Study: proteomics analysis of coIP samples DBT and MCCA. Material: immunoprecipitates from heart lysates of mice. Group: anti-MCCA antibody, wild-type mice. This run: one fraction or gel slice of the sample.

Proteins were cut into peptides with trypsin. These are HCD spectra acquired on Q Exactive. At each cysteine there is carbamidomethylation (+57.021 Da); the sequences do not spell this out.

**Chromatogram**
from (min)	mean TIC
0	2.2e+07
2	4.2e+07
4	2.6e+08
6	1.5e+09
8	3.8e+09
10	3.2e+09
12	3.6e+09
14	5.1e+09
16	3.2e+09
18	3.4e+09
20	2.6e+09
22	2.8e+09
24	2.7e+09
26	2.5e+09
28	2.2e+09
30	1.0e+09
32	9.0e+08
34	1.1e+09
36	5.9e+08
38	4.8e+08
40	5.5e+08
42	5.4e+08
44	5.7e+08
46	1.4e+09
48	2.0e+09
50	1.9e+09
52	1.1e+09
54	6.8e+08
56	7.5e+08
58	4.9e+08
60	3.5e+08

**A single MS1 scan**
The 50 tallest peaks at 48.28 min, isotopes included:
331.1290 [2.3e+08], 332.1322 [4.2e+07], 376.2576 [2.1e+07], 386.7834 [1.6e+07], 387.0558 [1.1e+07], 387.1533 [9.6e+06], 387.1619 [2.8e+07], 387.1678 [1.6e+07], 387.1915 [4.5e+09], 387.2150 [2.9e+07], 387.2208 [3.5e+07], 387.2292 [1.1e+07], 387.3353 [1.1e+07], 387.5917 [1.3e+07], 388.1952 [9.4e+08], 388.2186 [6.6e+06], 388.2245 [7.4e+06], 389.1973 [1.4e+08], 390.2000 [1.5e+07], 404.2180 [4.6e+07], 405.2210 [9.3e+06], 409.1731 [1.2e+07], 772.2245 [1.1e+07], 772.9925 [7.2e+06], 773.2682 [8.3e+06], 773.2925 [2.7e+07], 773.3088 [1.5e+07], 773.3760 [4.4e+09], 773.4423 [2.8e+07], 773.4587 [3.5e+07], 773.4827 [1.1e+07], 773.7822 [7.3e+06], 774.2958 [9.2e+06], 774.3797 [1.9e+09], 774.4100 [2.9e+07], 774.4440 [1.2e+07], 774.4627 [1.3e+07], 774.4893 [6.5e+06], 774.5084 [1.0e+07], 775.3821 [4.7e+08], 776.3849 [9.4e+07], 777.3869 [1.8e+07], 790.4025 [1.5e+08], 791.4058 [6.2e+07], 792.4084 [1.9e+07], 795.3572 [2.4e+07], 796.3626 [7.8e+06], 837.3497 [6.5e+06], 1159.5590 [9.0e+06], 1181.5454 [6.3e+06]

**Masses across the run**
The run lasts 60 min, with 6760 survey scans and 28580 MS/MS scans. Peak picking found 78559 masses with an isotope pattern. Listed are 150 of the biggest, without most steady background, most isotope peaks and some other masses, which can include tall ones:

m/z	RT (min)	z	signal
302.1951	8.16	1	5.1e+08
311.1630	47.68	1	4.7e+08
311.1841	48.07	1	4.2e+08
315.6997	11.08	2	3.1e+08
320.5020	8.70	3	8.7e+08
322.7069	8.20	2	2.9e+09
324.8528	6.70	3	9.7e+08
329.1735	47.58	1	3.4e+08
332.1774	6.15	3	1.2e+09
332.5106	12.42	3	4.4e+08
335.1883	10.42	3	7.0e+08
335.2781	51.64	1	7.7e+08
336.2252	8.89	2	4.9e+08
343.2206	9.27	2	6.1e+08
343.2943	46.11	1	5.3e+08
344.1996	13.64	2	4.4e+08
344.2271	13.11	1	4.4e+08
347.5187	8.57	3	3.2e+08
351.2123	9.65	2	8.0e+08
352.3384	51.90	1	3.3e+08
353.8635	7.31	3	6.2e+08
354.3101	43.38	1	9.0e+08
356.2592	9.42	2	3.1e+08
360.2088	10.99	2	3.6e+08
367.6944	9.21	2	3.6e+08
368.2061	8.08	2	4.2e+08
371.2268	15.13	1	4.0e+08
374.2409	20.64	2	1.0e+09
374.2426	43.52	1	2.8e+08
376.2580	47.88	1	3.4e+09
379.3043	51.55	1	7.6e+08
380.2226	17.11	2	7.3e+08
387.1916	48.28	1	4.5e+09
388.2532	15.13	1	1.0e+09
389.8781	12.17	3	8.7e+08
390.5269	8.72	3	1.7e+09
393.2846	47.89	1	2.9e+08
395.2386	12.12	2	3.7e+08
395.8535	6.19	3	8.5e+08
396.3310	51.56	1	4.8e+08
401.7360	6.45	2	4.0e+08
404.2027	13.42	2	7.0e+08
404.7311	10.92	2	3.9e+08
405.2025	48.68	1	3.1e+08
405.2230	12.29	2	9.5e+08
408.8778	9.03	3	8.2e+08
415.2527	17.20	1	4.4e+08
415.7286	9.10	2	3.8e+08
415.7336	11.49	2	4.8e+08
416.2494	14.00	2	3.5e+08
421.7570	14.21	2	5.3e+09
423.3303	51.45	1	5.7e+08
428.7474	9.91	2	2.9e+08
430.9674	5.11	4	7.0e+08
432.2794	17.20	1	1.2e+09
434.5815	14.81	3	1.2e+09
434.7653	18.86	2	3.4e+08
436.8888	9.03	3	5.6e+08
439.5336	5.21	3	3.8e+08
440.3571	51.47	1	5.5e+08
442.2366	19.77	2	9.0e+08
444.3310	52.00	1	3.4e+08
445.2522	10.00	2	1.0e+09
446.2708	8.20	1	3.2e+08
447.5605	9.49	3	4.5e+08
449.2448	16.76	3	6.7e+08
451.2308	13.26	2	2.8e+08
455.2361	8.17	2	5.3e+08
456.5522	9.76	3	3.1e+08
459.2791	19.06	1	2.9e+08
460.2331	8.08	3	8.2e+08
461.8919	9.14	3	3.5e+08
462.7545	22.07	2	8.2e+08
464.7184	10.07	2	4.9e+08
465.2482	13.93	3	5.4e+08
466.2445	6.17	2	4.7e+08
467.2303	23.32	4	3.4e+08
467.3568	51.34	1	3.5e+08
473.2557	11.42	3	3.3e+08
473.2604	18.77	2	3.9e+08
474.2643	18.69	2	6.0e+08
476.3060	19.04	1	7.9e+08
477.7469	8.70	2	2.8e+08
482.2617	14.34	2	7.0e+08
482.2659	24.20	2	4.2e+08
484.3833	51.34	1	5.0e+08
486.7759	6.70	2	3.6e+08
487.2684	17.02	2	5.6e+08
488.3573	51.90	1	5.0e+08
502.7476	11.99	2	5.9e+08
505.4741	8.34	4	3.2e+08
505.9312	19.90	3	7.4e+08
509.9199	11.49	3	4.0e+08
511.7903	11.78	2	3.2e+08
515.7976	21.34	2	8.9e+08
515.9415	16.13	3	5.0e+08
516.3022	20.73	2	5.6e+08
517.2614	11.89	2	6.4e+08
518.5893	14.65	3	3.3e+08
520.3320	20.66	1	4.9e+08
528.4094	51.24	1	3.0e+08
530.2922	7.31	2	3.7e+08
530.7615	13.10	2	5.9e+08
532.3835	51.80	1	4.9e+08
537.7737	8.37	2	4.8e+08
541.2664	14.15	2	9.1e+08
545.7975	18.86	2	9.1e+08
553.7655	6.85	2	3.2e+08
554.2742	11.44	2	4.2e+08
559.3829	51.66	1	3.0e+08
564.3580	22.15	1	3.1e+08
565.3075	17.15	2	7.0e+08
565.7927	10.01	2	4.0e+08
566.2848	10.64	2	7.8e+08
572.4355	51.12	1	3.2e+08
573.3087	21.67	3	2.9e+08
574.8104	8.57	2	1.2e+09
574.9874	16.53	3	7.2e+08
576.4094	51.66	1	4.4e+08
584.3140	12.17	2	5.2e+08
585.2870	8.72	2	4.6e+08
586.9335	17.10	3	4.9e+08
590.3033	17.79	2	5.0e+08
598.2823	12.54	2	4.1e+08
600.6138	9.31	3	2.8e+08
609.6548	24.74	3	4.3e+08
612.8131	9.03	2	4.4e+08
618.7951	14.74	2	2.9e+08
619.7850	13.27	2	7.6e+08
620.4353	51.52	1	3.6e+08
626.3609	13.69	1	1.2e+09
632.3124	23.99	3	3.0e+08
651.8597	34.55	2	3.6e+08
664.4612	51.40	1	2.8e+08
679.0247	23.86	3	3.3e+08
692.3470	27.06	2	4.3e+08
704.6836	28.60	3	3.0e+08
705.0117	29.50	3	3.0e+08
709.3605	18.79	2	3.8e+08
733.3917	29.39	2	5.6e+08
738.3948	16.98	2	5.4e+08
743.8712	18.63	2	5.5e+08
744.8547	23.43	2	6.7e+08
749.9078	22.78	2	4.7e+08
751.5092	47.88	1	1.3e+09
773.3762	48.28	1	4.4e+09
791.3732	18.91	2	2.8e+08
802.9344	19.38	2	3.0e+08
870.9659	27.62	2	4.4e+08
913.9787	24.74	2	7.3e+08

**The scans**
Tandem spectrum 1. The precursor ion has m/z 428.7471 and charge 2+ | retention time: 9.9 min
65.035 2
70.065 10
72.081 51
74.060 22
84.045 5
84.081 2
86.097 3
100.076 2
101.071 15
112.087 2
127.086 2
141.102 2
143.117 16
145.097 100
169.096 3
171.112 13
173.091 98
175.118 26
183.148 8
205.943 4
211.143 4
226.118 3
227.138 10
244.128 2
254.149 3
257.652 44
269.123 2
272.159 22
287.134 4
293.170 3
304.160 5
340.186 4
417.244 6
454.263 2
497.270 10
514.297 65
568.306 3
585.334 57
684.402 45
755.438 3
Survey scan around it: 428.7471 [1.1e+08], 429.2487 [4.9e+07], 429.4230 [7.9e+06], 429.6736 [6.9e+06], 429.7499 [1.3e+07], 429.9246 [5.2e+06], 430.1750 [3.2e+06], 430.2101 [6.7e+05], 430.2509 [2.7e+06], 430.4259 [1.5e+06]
Peak labels: {"145.097": "a2", "173.091": "b2", "514.297": "y4", "585.334": "y5", "72.081": "imm. V", "684.402": "y6", "257.652": "y4^2", "175.118": "y1", "272.159": "b3", "74.060": "a1", "143.117": "AV-28 internal", "171.112": "AV internal", "70.065": "imm. P", "497.270": "y4-17", "183.148": "PI-28 internal", "417.244": "y3", "304.160": "y2", "84.045": "imm. E-18", "211.143": "PI internal", "287.134": "y2-17", "340.186": "PIE internal", "86.097": "imm. L/I", "568.306": "y5-17", "254.149": "b3-18", "293.170": "y5^2", "755.438": "y7", "169.096": "AP internal", "141.102": "AP-28 internal", "112.087": "imm. R-17"}
Candidates:
1. TAVAPIER	secure, 99%
From: ADP/ATP translocase 1 (Slc25a4, P48962) (or a close relative)

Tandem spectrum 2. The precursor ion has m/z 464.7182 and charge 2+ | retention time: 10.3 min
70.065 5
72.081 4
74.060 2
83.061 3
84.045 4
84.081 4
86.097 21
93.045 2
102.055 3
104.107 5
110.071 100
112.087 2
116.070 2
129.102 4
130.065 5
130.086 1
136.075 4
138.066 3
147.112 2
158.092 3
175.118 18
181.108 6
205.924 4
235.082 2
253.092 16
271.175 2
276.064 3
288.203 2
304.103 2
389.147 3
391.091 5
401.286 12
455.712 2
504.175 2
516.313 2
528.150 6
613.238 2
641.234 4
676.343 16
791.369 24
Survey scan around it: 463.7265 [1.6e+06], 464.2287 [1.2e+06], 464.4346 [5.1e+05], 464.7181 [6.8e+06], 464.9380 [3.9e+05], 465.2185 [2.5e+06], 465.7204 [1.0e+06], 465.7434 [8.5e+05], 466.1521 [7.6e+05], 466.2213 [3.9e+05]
Peak labels: {"110.071": "imm. H", "791.369": "y6", "86.097": "imm. L/I", "175.118": "y1", "676.343": "y5", "253.092": "b2", "401.286": "y3", "528.150": "b4", "391.091": "DCD internal", "641.234": "b5", "158.092": "y1-17", "389.147": "CDL internal", "276.064": "DC internal", "516.313": "y4", "455.712": "prec-18^2", "271.175": "y2-17", "504.175": "DCDL internal", "112.087": "imm. R-17", "235.082": "b2-18", "288.203": "y2", "613.238": "a5"}
Candidates:
1. HDCDLLR	secure, 99%
From: Myosin-6 (Myh6, Q02566) (or a close relative)

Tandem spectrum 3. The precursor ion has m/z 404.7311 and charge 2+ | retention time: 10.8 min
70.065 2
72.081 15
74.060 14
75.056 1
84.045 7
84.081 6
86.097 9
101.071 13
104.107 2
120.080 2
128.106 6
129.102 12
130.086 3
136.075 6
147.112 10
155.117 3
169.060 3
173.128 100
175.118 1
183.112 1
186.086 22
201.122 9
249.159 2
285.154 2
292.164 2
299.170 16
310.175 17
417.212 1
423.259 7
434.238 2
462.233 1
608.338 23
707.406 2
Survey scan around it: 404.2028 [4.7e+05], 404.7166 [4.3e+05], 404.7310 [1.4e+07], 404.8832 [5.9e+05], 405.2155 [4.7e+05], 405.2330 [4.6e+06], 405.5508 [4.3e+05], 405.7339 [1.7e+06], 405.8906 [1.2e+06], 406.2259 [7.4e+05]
Peak labels: {"173.128": "a2", "608.338": "y5", "186.086": "GQ internal", "310.175": "y2", "299.170": "GQL internal", "72.081": "imm. V", "74.060": "a1", "101.071": "imm. Q", "129.102": "y1-18", "147.112": "y1", "201.122": "b2", "86.097": "imm. L/I", "423.259": "y3", "84.045": "imm. Q-17", "136.075": "imm. Y", "84.081": "imm. K-17", "130.086": "y1-17", "285.154": "VGQ internal", "292.164": "y2-18", "707.406": "y6", "183.112": "b2-18", "462.233": "GQLY internal"}
Candidates:
1. TVGQLYK	secure, 99%
From: Myosin-9 (Myh9, Q8VDD5) (or a close relative)

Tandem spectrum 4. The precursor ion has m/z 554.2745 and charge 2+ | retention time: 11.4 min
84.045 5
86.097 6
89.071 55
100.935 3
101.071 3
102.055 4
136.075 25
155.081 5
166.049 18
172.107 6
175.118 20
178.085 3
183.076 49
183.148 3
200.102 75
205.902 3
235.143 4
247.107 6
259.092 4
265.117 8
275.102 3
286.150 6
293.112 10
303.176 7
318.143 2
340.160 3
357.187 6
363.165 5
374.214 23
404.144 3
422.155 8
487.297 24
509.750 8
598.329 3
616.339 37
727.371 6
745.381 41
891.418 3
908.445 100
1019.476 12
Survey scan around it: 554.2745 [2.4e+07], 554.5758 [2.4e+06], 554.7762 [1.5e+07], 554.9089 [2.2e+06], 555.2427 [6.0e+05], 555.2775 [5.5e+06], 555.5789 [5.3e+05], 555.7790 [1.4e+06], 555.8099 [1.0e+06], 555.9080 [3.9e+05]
Peak labels: {"908.445": "y7", "200.102": "b2", "183.076": "b2-17", "745.381": "y6", "616.339": "y5", "136.075": "imm. Y", "487.297": "y4", "374.214": "y3", "175.118": "y1", "1019.476": "y8-17", "293.112": "YE internal", "422.155": "YEE internal", "509.750": "y8-18^2", "265.117": "YE-28 internal", "303.176": "y2", "172.107": "a2", "286.150": "y2-17", "357.187": "y3-17", "727.371": "y6-18", "86.097": "imm. L/I", "363.165": "b3", "84.045": "imm. E-18", "259.092": "EE internal", "102.055": "imm. E", "598.329": "y5-18", "404.144": "YEE-18 internal", "101.071": "imm. Q", "275.102": "YE-18 internal", "891.418": "y7-17"}
Candidates:
1. AQYEEIAQR	secure, 99%
From: Keratin, type II cytoskeletal 2 epidermal (KRT2, P35908, Homo sapiens) (or a close relative), a common contaminant

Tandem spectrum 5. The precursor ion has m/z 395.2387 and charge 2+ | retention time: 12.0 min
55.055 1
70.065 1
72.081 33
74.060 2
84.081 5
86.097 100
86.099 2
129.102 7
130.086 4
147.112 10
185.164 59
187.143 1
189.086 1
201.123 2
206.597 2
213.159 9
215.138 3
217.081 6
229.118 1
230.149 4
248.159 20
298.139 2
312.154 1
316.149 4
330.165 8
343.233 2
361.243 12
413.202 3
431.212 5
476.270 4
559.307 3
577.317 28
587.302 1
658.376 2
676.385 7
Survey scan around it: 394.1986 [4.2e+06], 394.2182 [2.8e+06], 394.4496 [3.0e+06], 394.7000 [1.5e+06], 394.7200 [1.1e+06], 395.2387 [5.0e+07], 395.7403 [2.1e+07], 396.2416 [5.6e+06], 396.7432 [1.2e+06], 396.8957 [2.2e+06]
Peak labels: {"86.097": "imm. L/I", "185.164": "a2", "72.081": "imm. V", "577.317": "y5", "248.159": "y2", "361.243": "y3", "147.112": "y1", "213.159": "b2", "330.165": "TDL internal", "129.102": "y1-18", "676.385": "y6", "217.081": "TD internal", "84.081": "imm. K-17", "431.212": "TDLT internal", "230.149": "y2-18", "476.270": "y4", "316.149": "VTD internal", "130.086": "y1-17", "215.138": "LT internal", "559.307": "y5-18", "74.060": "imm. T", "201.123": "VT internal", "658.376": "y6-18", "343.233": "y3-18", "298.139": "VTD-18 internal", "312.154": "TDL-18 internal", "187.143": "LT-28 internal", "189.086": "TD-28 internal", "229.118": "DL internal"}
Candidates:
1. LVTDLTK	secure, 99%
From: Albumin (ALB, P02769, Bos taurus), a common contaminant

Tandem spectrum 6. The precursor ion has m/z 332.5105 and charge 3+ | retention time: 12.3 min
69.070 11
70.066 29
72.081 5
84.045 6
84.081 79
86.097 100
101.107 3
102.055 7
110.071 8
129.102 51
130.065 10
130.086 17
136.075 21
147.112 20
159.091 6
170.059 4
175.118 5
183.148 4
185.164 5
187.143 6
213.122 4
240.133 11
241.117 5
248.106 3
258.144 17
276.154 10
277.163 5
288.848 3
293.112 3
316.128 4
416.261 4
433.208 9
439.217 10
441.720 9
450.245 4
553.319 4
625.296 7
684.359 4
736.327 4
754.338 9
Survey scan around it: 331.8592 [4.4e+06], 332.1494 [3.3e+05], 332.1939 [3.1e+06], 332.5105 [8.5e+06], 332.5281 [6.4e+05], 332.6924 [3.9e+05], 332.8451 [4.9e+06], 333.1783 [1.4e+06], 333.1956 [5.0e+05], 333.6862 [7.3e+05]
Peak labels: {"86.097": "imm. L/I", "84.081": "imm. K-17", "129.102": "y1-18", "136.075": "imm. Y", "147.112": "y1", "258.144": "y2-18", "130.086": "y1-17", "439.217": "y3", "276.154": "y2", "754.338": "y5", "441.720": "y6^2", "433.208": "y6-17^2", "625.296": "y4", "102.055": "imm. E", "159.091": "imm. W", "84.045": "imm. E-18", "316.128": "EW internal", "736.327": "y5-18", "293.112": "YE internal", "101.107": "imm. K"}
Candidates:
1. IKEWYEK	secure, 99%
From: Keratin, type I cytoskeletal 10 (KRT10, P13645, Homo sapiens) (or a close relative), a common contaminant

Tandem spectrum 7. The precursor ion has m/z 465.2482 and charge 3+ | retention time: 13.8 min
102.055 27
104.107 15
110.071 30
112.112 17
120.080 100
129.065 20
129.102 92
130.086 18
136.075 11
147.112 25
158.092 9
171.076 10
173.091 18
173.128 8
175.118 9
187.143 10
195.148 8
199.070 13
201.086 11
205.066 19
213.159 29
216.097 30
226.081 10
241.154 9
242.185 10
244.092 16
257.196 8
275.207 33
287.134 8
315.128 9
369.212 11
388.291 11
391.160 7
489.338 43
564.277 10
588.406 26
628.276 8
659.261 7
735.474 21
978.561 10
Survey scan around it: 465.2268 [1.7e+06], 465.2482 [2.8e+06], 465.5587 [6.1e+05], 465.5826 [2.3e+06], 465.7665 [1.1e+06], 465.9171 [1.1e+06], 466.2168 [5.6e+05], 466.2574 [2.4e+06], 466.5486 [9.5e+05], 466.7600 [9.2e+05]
Peak labels: {"120.080": "imm. F", "129.102": "y1-18", "489.338": "y4", "275.207": "y2", "216.097": "b2", "102.055": "imm. E", "588.406": "y5", "147.112": "y1", "735.474": "y6", "130.086": "y1-17", "173.091": "AE-28 internal", "244.092": "EN internal", "199.070": "b2-17", "201.086": "AE internal", "388.291": "y3", "226.081": "EN-18 internal", "242.185": "IK internal", "978.561": "y8", "315.128": "NAE internal", "257.196": "y2-18", "287.134": "b3", "659.261": "b6", "391.160": "NEF internal"}
Candidates:
1. TNAENEFVTIKK	secure, 99%
From: Keratin, type II cytoskeletal 1 (KRT1, P04264, Homo sapiens) (or a close relative), a common contaminant

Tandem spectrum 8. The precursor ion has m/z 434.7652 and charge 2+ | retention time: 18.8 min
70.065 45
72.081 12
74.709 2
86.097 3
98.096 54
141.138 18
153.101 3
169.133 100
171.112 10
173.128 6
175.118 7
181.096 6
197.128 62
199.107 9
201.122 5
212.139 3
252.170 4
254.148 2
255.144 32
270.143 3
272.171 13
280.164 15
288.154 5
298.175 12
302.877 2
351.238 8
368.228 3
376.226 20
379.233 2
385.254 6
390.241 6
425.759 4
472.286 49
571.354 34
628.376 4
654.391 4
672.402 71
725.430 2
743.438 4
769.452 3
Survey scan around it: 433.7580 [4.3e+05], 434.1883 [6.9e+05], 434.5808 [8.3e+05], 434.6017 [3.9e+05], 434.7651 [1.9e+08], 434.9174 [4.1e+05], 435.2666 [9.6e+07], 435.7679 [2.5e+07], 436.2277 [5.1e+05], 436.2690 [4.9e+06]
Peak labels: {"169.133": "a2", "672.402": "y6", "197.128": "b2", "98.096": "a1", "472.286": "y4", "70.065": "imm. P", "571.354": "y5", "255.144": "y2-17", "280.164": "b3-18", "272.171": "y2", "298.175": "b3", "72.081": "imm. V", "175.118": "y1", "173.128": "TV-28 internal", "385.254": "y3", "288.154": "TVS internal", "201.122": "TV internal", "654.391": "y6-18", "743.438": "y7", "425.759": "prec-18^2", "270.143": "TVS-18 internal", "368.228": "y3-17", "86.097": "imm. L/I", "379.233": "b4-18", "725.430": "y7-18"}
Candidates:
1. (+26)-VATVSLPR	probable, 85%
2. something unlisted	outside chance, 15%
From: Trypsin (P00761, Sus scrofa), a common contaminant

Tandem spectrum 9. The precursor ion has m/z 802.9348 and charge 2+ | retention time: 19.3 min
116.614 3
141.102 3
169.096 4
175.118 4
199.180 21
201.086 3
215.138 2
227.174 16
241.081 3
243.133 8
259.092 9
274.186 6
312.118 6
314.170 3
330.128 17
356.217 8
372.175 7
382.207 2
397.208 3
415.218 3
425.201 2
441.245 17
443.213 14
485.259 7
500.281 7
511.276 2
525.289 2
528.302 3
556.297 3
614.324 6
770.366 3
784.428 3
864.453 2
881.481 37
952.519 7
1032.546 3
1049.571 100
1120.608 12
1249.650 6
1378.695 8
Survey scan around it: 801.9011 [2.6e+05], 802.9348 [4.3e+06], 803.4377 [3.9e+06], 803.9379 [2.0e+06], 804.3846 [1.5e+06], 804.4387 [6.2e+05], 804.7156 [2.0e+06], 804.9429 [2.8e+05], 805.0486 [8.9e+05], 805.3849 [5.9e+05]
Peak labels: {"1049.571": "y10", "881.481": "y8", "199.180": "a2", "441.245": "y8^2", "330.128": "EEA internal", "227.174": "b2", "443.213": "IEEA internal", "1120.608": "y11", "259.092": "EE internal", "1378.695": "y13", "356.217": "b3", "243.133": "IE internal", "485.259": "b4", "500.281": "y4", "952.519": "y9", "372.175": "IEE internal", "274.186": "y2", "614.324": "y5", "312.118": "EEA-18 internal", "1249.650": "y12", "169.096": "AP internal", "175.118": "y1", "241.081": "EE-18 internal", "556.297": "b5", "201.086": "EA internal", "1032.546": "y10-17", "528.302": "a5", "784.428": "y7", "141.102": "AP-28 internal", "382.207": "PGIN internal", "864.453": "y8-17", "525.289": "y10^2", "215.138": "IE-28 internal"}
Candidates:
1. IIEEAPAPGINPEVR	secure, 99%
From: Methylcrotonoyl-CoA carboxylase subunit alpha, mitochondrial (Mccc1, Q99MR8)

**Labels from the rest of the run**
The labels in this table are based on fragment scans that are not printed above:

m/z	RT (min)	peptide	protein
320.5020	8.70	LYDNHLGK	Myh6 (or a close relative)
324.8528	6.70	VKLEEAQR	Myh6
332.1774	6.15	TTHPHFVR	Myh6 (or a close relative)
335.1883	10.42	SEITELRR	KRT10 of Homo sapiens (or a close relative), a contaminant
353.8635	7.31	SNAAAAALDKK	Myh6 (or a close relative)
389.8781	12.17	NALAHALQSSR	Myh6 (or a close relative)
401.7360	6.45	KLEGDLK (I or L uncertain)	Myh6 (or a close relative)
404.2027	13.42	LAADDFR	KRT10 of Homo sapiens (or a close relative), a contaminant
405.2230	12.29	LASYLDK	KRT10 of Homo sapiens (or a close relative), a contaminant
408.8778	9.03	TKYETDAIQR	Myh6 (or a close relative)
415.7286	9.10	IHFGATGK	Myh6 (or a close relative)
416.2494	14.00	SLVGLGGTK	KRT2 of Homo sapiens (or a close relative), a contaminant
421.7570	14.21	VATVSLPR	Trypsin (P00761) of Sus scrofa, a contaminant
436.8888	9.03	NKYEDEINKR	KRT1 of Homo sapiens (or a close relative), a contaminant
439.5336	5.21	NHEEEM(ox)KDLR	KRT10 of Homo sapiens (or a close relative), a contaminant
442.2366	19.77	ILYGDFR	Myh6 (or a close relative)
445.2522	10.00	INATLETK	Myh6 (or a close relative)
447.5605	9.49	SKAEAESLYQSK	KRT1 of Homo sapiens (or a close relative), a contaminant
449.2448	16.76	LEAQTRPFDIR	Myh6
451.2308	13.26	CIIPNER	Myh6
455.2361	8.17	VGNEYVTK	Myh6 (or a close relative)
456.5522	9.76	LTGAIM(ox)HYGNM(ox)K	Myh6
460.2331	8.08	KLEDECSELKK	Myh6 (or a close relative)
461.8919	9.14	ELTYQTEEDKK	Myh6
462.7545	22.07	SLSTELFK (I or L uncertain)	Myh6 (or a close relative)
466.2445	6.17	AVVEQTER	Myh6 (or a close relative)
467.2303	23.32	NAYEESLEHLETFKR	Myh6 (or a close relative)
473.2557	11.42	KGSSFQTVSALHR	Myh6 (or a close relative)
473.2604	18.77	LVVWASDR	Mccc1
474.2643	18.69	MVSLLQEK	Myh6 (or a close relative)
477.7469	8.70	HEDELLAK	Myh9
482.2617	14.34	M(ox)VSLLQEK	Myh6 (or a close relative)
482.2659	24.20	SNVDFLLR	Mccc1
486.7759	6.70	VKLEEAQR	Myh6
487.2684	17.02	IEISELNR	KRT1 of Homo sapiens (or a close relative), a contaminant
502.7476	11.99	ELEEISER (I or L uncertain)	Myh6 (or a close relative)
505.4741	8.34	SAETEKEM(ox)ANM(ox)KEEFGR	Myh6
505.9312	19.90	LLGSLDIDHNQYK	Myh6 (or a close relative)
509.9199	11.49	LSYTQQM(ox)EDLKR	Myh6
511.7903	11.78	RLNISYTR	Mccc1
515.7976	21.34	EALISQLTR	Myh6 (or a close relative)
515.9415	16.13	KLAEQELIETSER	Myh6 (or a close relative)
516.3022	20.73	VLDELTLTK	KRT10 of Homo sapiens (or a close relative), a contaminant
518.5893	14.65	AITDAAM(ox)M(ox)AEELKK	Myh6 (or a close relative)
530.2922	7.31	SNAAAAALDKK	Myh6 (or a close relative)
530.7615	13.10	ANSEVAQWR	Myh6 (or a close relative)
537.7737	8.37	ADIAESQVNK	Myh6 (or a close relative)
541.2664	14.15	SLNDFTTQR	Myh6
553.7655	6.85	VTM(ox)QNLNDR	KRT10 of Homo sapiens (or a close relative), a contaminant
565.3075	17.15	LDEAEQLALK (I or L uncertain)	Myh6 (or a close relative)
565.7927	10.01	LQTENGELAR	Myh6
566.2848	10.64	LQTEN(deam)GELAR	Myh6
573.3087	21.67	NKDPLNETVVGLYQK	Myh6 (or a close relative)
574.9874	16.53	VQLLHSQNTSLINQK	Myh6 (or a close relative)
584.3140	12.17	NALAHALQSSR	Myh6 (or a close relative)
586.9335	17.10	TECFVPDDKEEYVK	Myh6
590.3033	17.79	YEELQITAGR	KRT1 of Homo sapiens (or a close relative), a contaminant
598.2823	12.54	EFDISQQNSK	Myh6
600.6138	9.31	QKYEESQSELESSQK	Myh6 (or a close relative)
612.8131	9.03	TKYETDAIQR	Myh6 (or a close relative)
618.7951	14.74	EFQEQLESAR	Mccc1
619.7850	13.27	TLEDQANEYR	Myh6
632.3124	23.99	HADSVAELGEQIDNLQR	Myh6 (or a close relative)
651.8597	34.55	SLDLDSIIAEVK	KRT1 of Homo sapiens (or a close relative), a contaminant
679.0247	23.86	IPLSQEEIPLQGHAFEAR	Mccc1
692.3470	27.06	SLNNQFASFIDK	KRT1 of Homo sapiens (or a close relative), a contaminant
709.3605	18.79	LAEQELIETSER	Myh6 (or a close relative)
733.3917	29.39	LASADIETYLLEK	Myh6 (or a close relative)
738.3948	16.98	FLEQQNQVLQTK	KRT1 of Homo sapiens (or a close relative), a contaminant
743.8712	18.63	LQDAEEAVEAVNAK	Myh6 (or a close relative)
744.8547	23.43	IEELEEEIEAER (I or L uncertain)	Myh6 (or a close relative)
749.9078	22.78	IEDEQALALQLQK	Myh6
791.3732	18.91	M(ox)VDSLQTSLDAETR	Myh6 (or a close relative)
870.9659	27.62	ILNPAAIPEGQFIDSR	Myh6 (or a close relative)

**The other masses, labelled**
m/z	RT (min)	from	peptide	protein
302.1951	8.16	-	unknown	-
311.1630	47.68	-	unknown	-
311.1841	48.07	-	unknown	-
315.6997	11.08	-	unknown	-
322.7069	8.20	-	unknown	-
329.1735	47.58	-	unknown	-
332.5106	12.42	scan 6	IKEWYEK	KRT10 of Homo sapiens (or a close relative), a contaminant
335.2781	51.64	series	likely a PEG-type polymer or detergent, in a series with steps of C2H4O	-
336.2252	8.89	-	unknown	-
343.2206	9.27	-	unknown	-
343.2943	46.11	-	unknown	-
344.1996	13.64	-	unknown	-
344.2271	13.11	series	likely a PEG-type polymer or detergent, in a series with steps of C2H4O	-
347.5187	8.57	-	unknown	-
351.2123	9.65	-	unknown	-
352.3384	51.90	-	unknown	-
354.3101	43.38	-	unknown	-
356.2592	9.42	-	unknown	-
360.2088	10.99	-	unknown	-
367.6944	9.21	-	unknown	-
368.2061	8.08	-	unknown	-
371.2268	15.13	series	likely a PEG-type polymer or detergent, in a series with steps of C2H4O	-
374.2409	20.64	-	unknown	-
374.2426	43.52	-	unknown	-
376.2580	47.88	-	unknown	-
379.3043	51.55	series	likely a PEG-type polymer or detergent, in a series with steps of C2H4O	-
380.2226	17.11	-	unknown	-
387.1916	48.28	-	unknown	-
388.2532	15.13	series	likely a PEG-type polymer or detergent, in a series with steps of C2H4O	-
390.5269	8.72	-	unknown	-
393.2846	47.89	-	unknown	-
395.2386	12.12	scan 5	LVTDLTK	ALB of Bos taurus, a contaminant
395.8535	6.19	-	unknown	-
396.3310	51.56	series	likely a PEG-type polymer or detergent, in a series with steps of C2H4O	-
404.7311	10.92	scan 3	TVGQLYK	Myh9 (or a close relative)
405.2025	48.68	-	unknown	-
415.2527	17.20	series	likely a PEG-type polymer or detergent, in a series with steps of C2H4O	-
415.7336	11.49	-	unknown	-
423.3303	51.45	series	likely a PEG-type polymer or detergent, in a series with steps of C2H4O	-
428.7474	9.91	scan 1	TAVAPIER	Slc25a4 (or a close relative)
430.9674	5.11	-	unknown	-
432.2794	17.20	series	likely a PEG-type polymer or detergent, in a series with steps of C2H4O	-
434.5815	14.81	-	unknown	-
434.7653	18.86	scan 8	(+26)-VATVSLPR	Trypsin (P00761) of Sus scrofa, a contaminant
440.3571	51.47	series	likely a PEG-type polymer or detergent, in a series with steps of C2H4O	-
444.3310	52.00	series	likely a PEG-type polymer or detergent, in a series with steps of C2H4O	-
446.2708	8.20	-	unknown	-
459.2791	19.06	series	likely a PEG-type polymer or detergent, in a series with steps of C2H4O	-
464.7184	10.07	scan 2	HDCDLLR	Myh6 (or a close relative)
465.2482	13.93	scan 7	TNAENEFVTIKK	KRT1 of Homo sapiens (or a close relative), a contaminant
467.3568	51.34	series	likely a PEG-type polymer or detergent, in a series with steps of C2H4O	-
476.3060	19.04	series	likely a PEG-type polymer or detergent, in a series with steps of C2H4O	-
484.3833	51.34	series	likely a PEG-type polymer or detergent, in a series with steps of C2H4O	-
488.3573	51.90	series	likely a PEG-type polymer or detergent, in a series with steps of C2H4O	-
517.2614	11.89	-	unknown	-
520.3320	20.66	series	likely a PEG-type polymer or detergent, in a series with steps of C2H4O	-
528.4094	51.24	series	likely a PEG-type polymer or detergent, in a series with steps of C2H4O	-
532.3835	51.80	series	likely a PEG-type polymer or detergent, in a series with steps of C2H4O	-
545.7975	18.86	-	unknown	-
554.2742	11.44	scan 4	AQYEEIAQR	KRT2 of Homo sapiens (or a close relative), a contaminant
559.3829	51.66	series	likely a PEG-type polymer or detergent, in a series with steps of C2H4O	-
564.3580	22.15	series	likely a PEG-type polymer or detergent, in a series with steps of C2H4O	-
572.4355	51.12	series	likely a PEG-type polymer or detergent, in a series with steps of C2H4O	-
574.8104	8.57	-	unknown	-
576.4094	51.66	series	likely a PEG-type polymer or detergent, in a series with steps of C2H4O	-
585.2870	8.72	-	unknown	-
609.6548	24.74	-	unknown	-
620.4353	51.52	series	likely a PEG-type polymer or detergent, in a series with steps of C2H4O	-
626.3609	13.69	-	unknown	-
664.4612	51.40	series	likely a PEG-type polymer or detergent, in a series with steps of C2H4O	-
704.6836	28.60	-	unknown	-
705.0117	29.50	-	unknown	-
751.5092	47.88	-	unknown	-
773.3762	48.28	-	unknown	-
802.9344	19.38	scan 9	IIEEAPAPGINPEVR	Mccc1
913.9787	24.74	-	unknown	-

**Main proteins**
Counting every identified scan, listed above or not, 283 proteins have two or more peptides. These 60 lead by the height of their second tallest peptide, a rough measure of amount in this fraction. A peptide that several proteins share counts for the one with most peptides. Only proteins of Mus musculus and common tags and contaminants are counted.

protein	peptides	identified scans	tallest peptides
Myosin-6 (Myh6, Q02566)	262	1475	1.2e+09 1.0e+09 9.7e+08
Keratin, type I cytoskeletal 10 (KRT10, P13645, Homo sapiens), a common contaminant	48	191	9.5e+08 7.7e+08 7.0e+08
Keratin, type II cytoskeletal 1 (KRT1, P04264, Homo sapiens), a common contaminant	60	244	8.8e+08 5.6e+08 5.6e+08
Keratin, type II cytoskeletal 2 epidermal (KRT2, P35908, Homo sapiens), a common contaminant	48	123	5.0e+08 4.2e+08 3.5e+08
Methylcrotonoyl-CoA carboxylase subunit alpha, mitochondrial (Mccc1, Q99MR8)	55	270	4.2e+08 3.9e+08 3.3e+08
Myosin-9 (Myh9, Q8VDD5)	194	578	3.9e+08 2.8e+08 2.5e+08
Albumin (ALB, P02769, Bos taurus), a common contaminant	52	146	3.7e+08 2.6e+08 2.3e+08
ADP/ATP translocase 1 (Slc25a4, P48962)	25	61	2.9e+08 1.9e+08 1.1e+08
Myosin-11 (Myh11, O08638)	132	316	1.3e+08 1.3e+08 1.3e+08
ATP-dependent RNA helicase A (Dhx9, O70133)	73	188	1.6e+08 1.3e+08 1.1e+08
ATP synthase F(1) complex subunit alpha, mitochondrial (Atp5f1a, Q03265)	35	80	1.5e+08 1.3e+08 1.2e+08
Trypsin (P00761, Sus scrofa), a common contaminant	11	52	5.3e+09 1.0e+08 3.7e+07
Keratin, type I cytoskeletal 9 (KRT9, P35527, Homo sapiens), a common contaminant	32	89	2.0e+08 9.5e+07 9.4e+07
Sarcoplasmic/endoplasmic reticulum calcium ATPase 2 (Atp2a2, O55143)	52	138	1.0e+08 9.0e+07 8.9e+07
Immunoglobulin heavy constant gamma 2A (Ighg2a, P01865) (or a close relative)	14	37	9.2e+07 8.0e+07 3.8e+07
Methylcrotonoyl-CoA carboxylase beta chain, mitochondrial (Mccc2, Q3ULD5)	26	50	9.6e+07 7.3e+07 4.5e+07
Glycogen debranching enzyme (Agl, F8VPN4)	89	156	9.8e+07 7.1e+07 6.8e+07
Keratin, type II cytoskeletal 5 (KRT5, P13647, Homo sapiens), a common contaminant	28	40	6.3e+07 4.4e+07 3.1e+07
Glyceraldehyde-3-phosphate dehydrogenase (Gapdh, P16858)	13	21	5.6e+07 3.9e+07 2.7e+07
Actin, alpha cardiac muscle 1 (Actc1, P68033) (or a close relative)	16	24	6.3e+07 3.8e+07 3.6e+07
Keratin, type I cytoskeletal 14 (KRT14, P02533, Homo sapiens), a common contaminant	24	35	3.7e+07 3.7e+07 2.9e+07
ATP synthase F(1) complex catalytic subunit beta, mitochondrial (Atp5f1b, P56480)	22	40	4.4e+07 3.6e+07 3.3e+07
Isocitrate dehydrogenase [NADP], mitochondrial (Idh2, P54071)	24	35	3.9e+07 3.6e+07 3.0e+07
Myomesin 2 (Myom2, Q14BI5)	70	91	4.0e+07 3.5e+07 3.3e+07
Heterogeneous nuclear ribonucleoprotein U (Hnrnpu, Q8VEK3)	22	28	3.8e+07 3.4e+07 2.1e+07
Spectrin beta chain, non-erythrocytic 1 (Sptbn1, Q62261)	106	145	4.0e+07 3.2e+07 3.0e+07
Desmin (Des, P31001)	26	36	3.9e+07 3.2e+07 2.5e+07
Alpha-2-macroglobulin (A2M, Q7SIH1, Bos taurus), a common contaminant	55	77	3.5e+07 2.9e+07 2.7e+07
Trifunctional enzyme subunit alpha, mitochondrial (Hadha, Q8BMS1)	25	37	3.9e+07 2.9e+07 2.5e+07
Collagen, type VI, alpha 3 (Col6a3, J3QQ16)	73	100	3.5e+07 2.7e+07 2.2e+07
Alpha-1-antiproteinase (SERPINA1, P34955, Bos taurus), a common contaminant	16	23	3.7e+07 2.7e+07 2.7e+07
Titin (Ttn, A2ASS6)	409	444	9.2e+07 2.4e+07 1.4e+07
Alpha-2-HS-glycoprotein (AHSG, P12763, Bos taurus), a common contaminant	7	10	3.1e+07 2.4e+07 1.3e+07
Myosin-binding protein C, cardiac-type (Mybpc3, O70468)	53	73	2.3e+07 2.3e+07 2.2e+07
Myosin-10 (Myh10, Q61879)	77	103	2.4e+07 2.2e+07 1.6e+07
Myomesin-1 (Myom1, Q62234)	61	78	2.3e+07 2.2e+07 1.7e+07
Nebulette (Nebl, B7ZCI2)	49	69	2.1e+07 2.1e+07 1.8e+07
Solute carrier family 25 member 3 (Slc25a3, Q8VEM8)	9	9	2.2e+07 2.0e+07 1.1e+07
Sarcalumenin (Srl, Q7TQ48)	18	27	2.0e+07 1.9e+07 9.6e+06
3-ketoacyl-CoA thiolase, mitochondrial (Acaa2, Q8BWT1)	17	22	2.0e+07 1.9e+07 1.9e+07
Glycogen phosphorylase, muscle form (Pygm, Q9WUB3)	28	34	3.8e+07 1.8e+07 1.1e+07
Collagen alpha-1(VI) chain (Col6a1, Q04857)	14	21	2.2e+07 1.8e+07 1.6e+07
von Willebrand factor A domain-containing protein 8 (Vwa8, Q8CC88)	49	56	2.5e+07 1.7e+07 1.4e+07
Heterogeneous nuclear ribonucleoprotein U-like protein 1 (Hnrnpul1, Q8VDM6)	23	30	1.8e+07 1.7e+07 1.5e+07
Collagen alpha-2(VI) chain (Col6a2, Q02788)	16	23	1.9e+07 1.7e+07 1.4e+07
Heterogeneous nuclear ribonucleoprotein L (Hnrnpl, Q8R081)	14	19	2.2e+07 1.7e+07 1.1e+07
Vinculin (Vcl, Q64727)	42	53	1.8e+07 1.5e+07 1.5e+07
ATP synthase F(1) complex subunit gamma, mitochondrial (Atp5f1c, Q91VR2)	7	10	1.9e+07 1.5e+07 1.3e+07
Hemoglobin subunit alpha (Hba, P01942)	3	3	2.4e+07 1.5e+07 2.0e+06
2-oxoglutarate dehydrogenase complex component E1 (Ogdh, Q60597)	29	33	1.9e+07 1.4e+07 9.9e+06
Glycogen phosphorylase, brain form (Pygb, Q8CI94)	23	26	1.2e+07 1.2e+07 1.2e+07
Igk protein (Igk, Q58EU8)	5	6	1.4e+07 1.2e+07 4.3e+06
Ubiquitin-ribosomal protein eS31 fusion protein (Rps27a, P62983) (or a close relative)	4	6	1.5e+07 1.2e+07 7.6e+06
Stress-70 protein, mitochondrial (Hspa9, P38647)	20	24	1.4e+07 1.1e+07 1.0e+07
Cytochrome b-c1 complex subunit 2, mitochondrial (Uqcrc2, Q9DB77)	14	17	1.9e+07 1.1e+07 1.0e+07
Medium-chain specific acyl-CoA dehydrogenase, mitochondrial (Acadm, P45952)	12	12	2.0e+07 1.1e+07 9.4e+06
Carnitine O-palmitoyltransferase 1, muscle isoform (Cpt1b, Q924X2)	20	29	1.2e+07 1.0e+07 1.0e+07
Elongation factor Tu, mitochondrial (Tufm, Q8BFR5)	15	16	2.1e+07 1.0e+07 8.5e+06
Filaggrin-2 (FLG2, Q5D862, Homo sapiens), a common contaminant	8	10	1.2e+07 1.0e+07 1.7e+06
Trifunctional enzyme subunit beta, mitochondrial (Hadhb, Q99JY0)	11	16	1.1e+07 9.8e+06 9.2e+06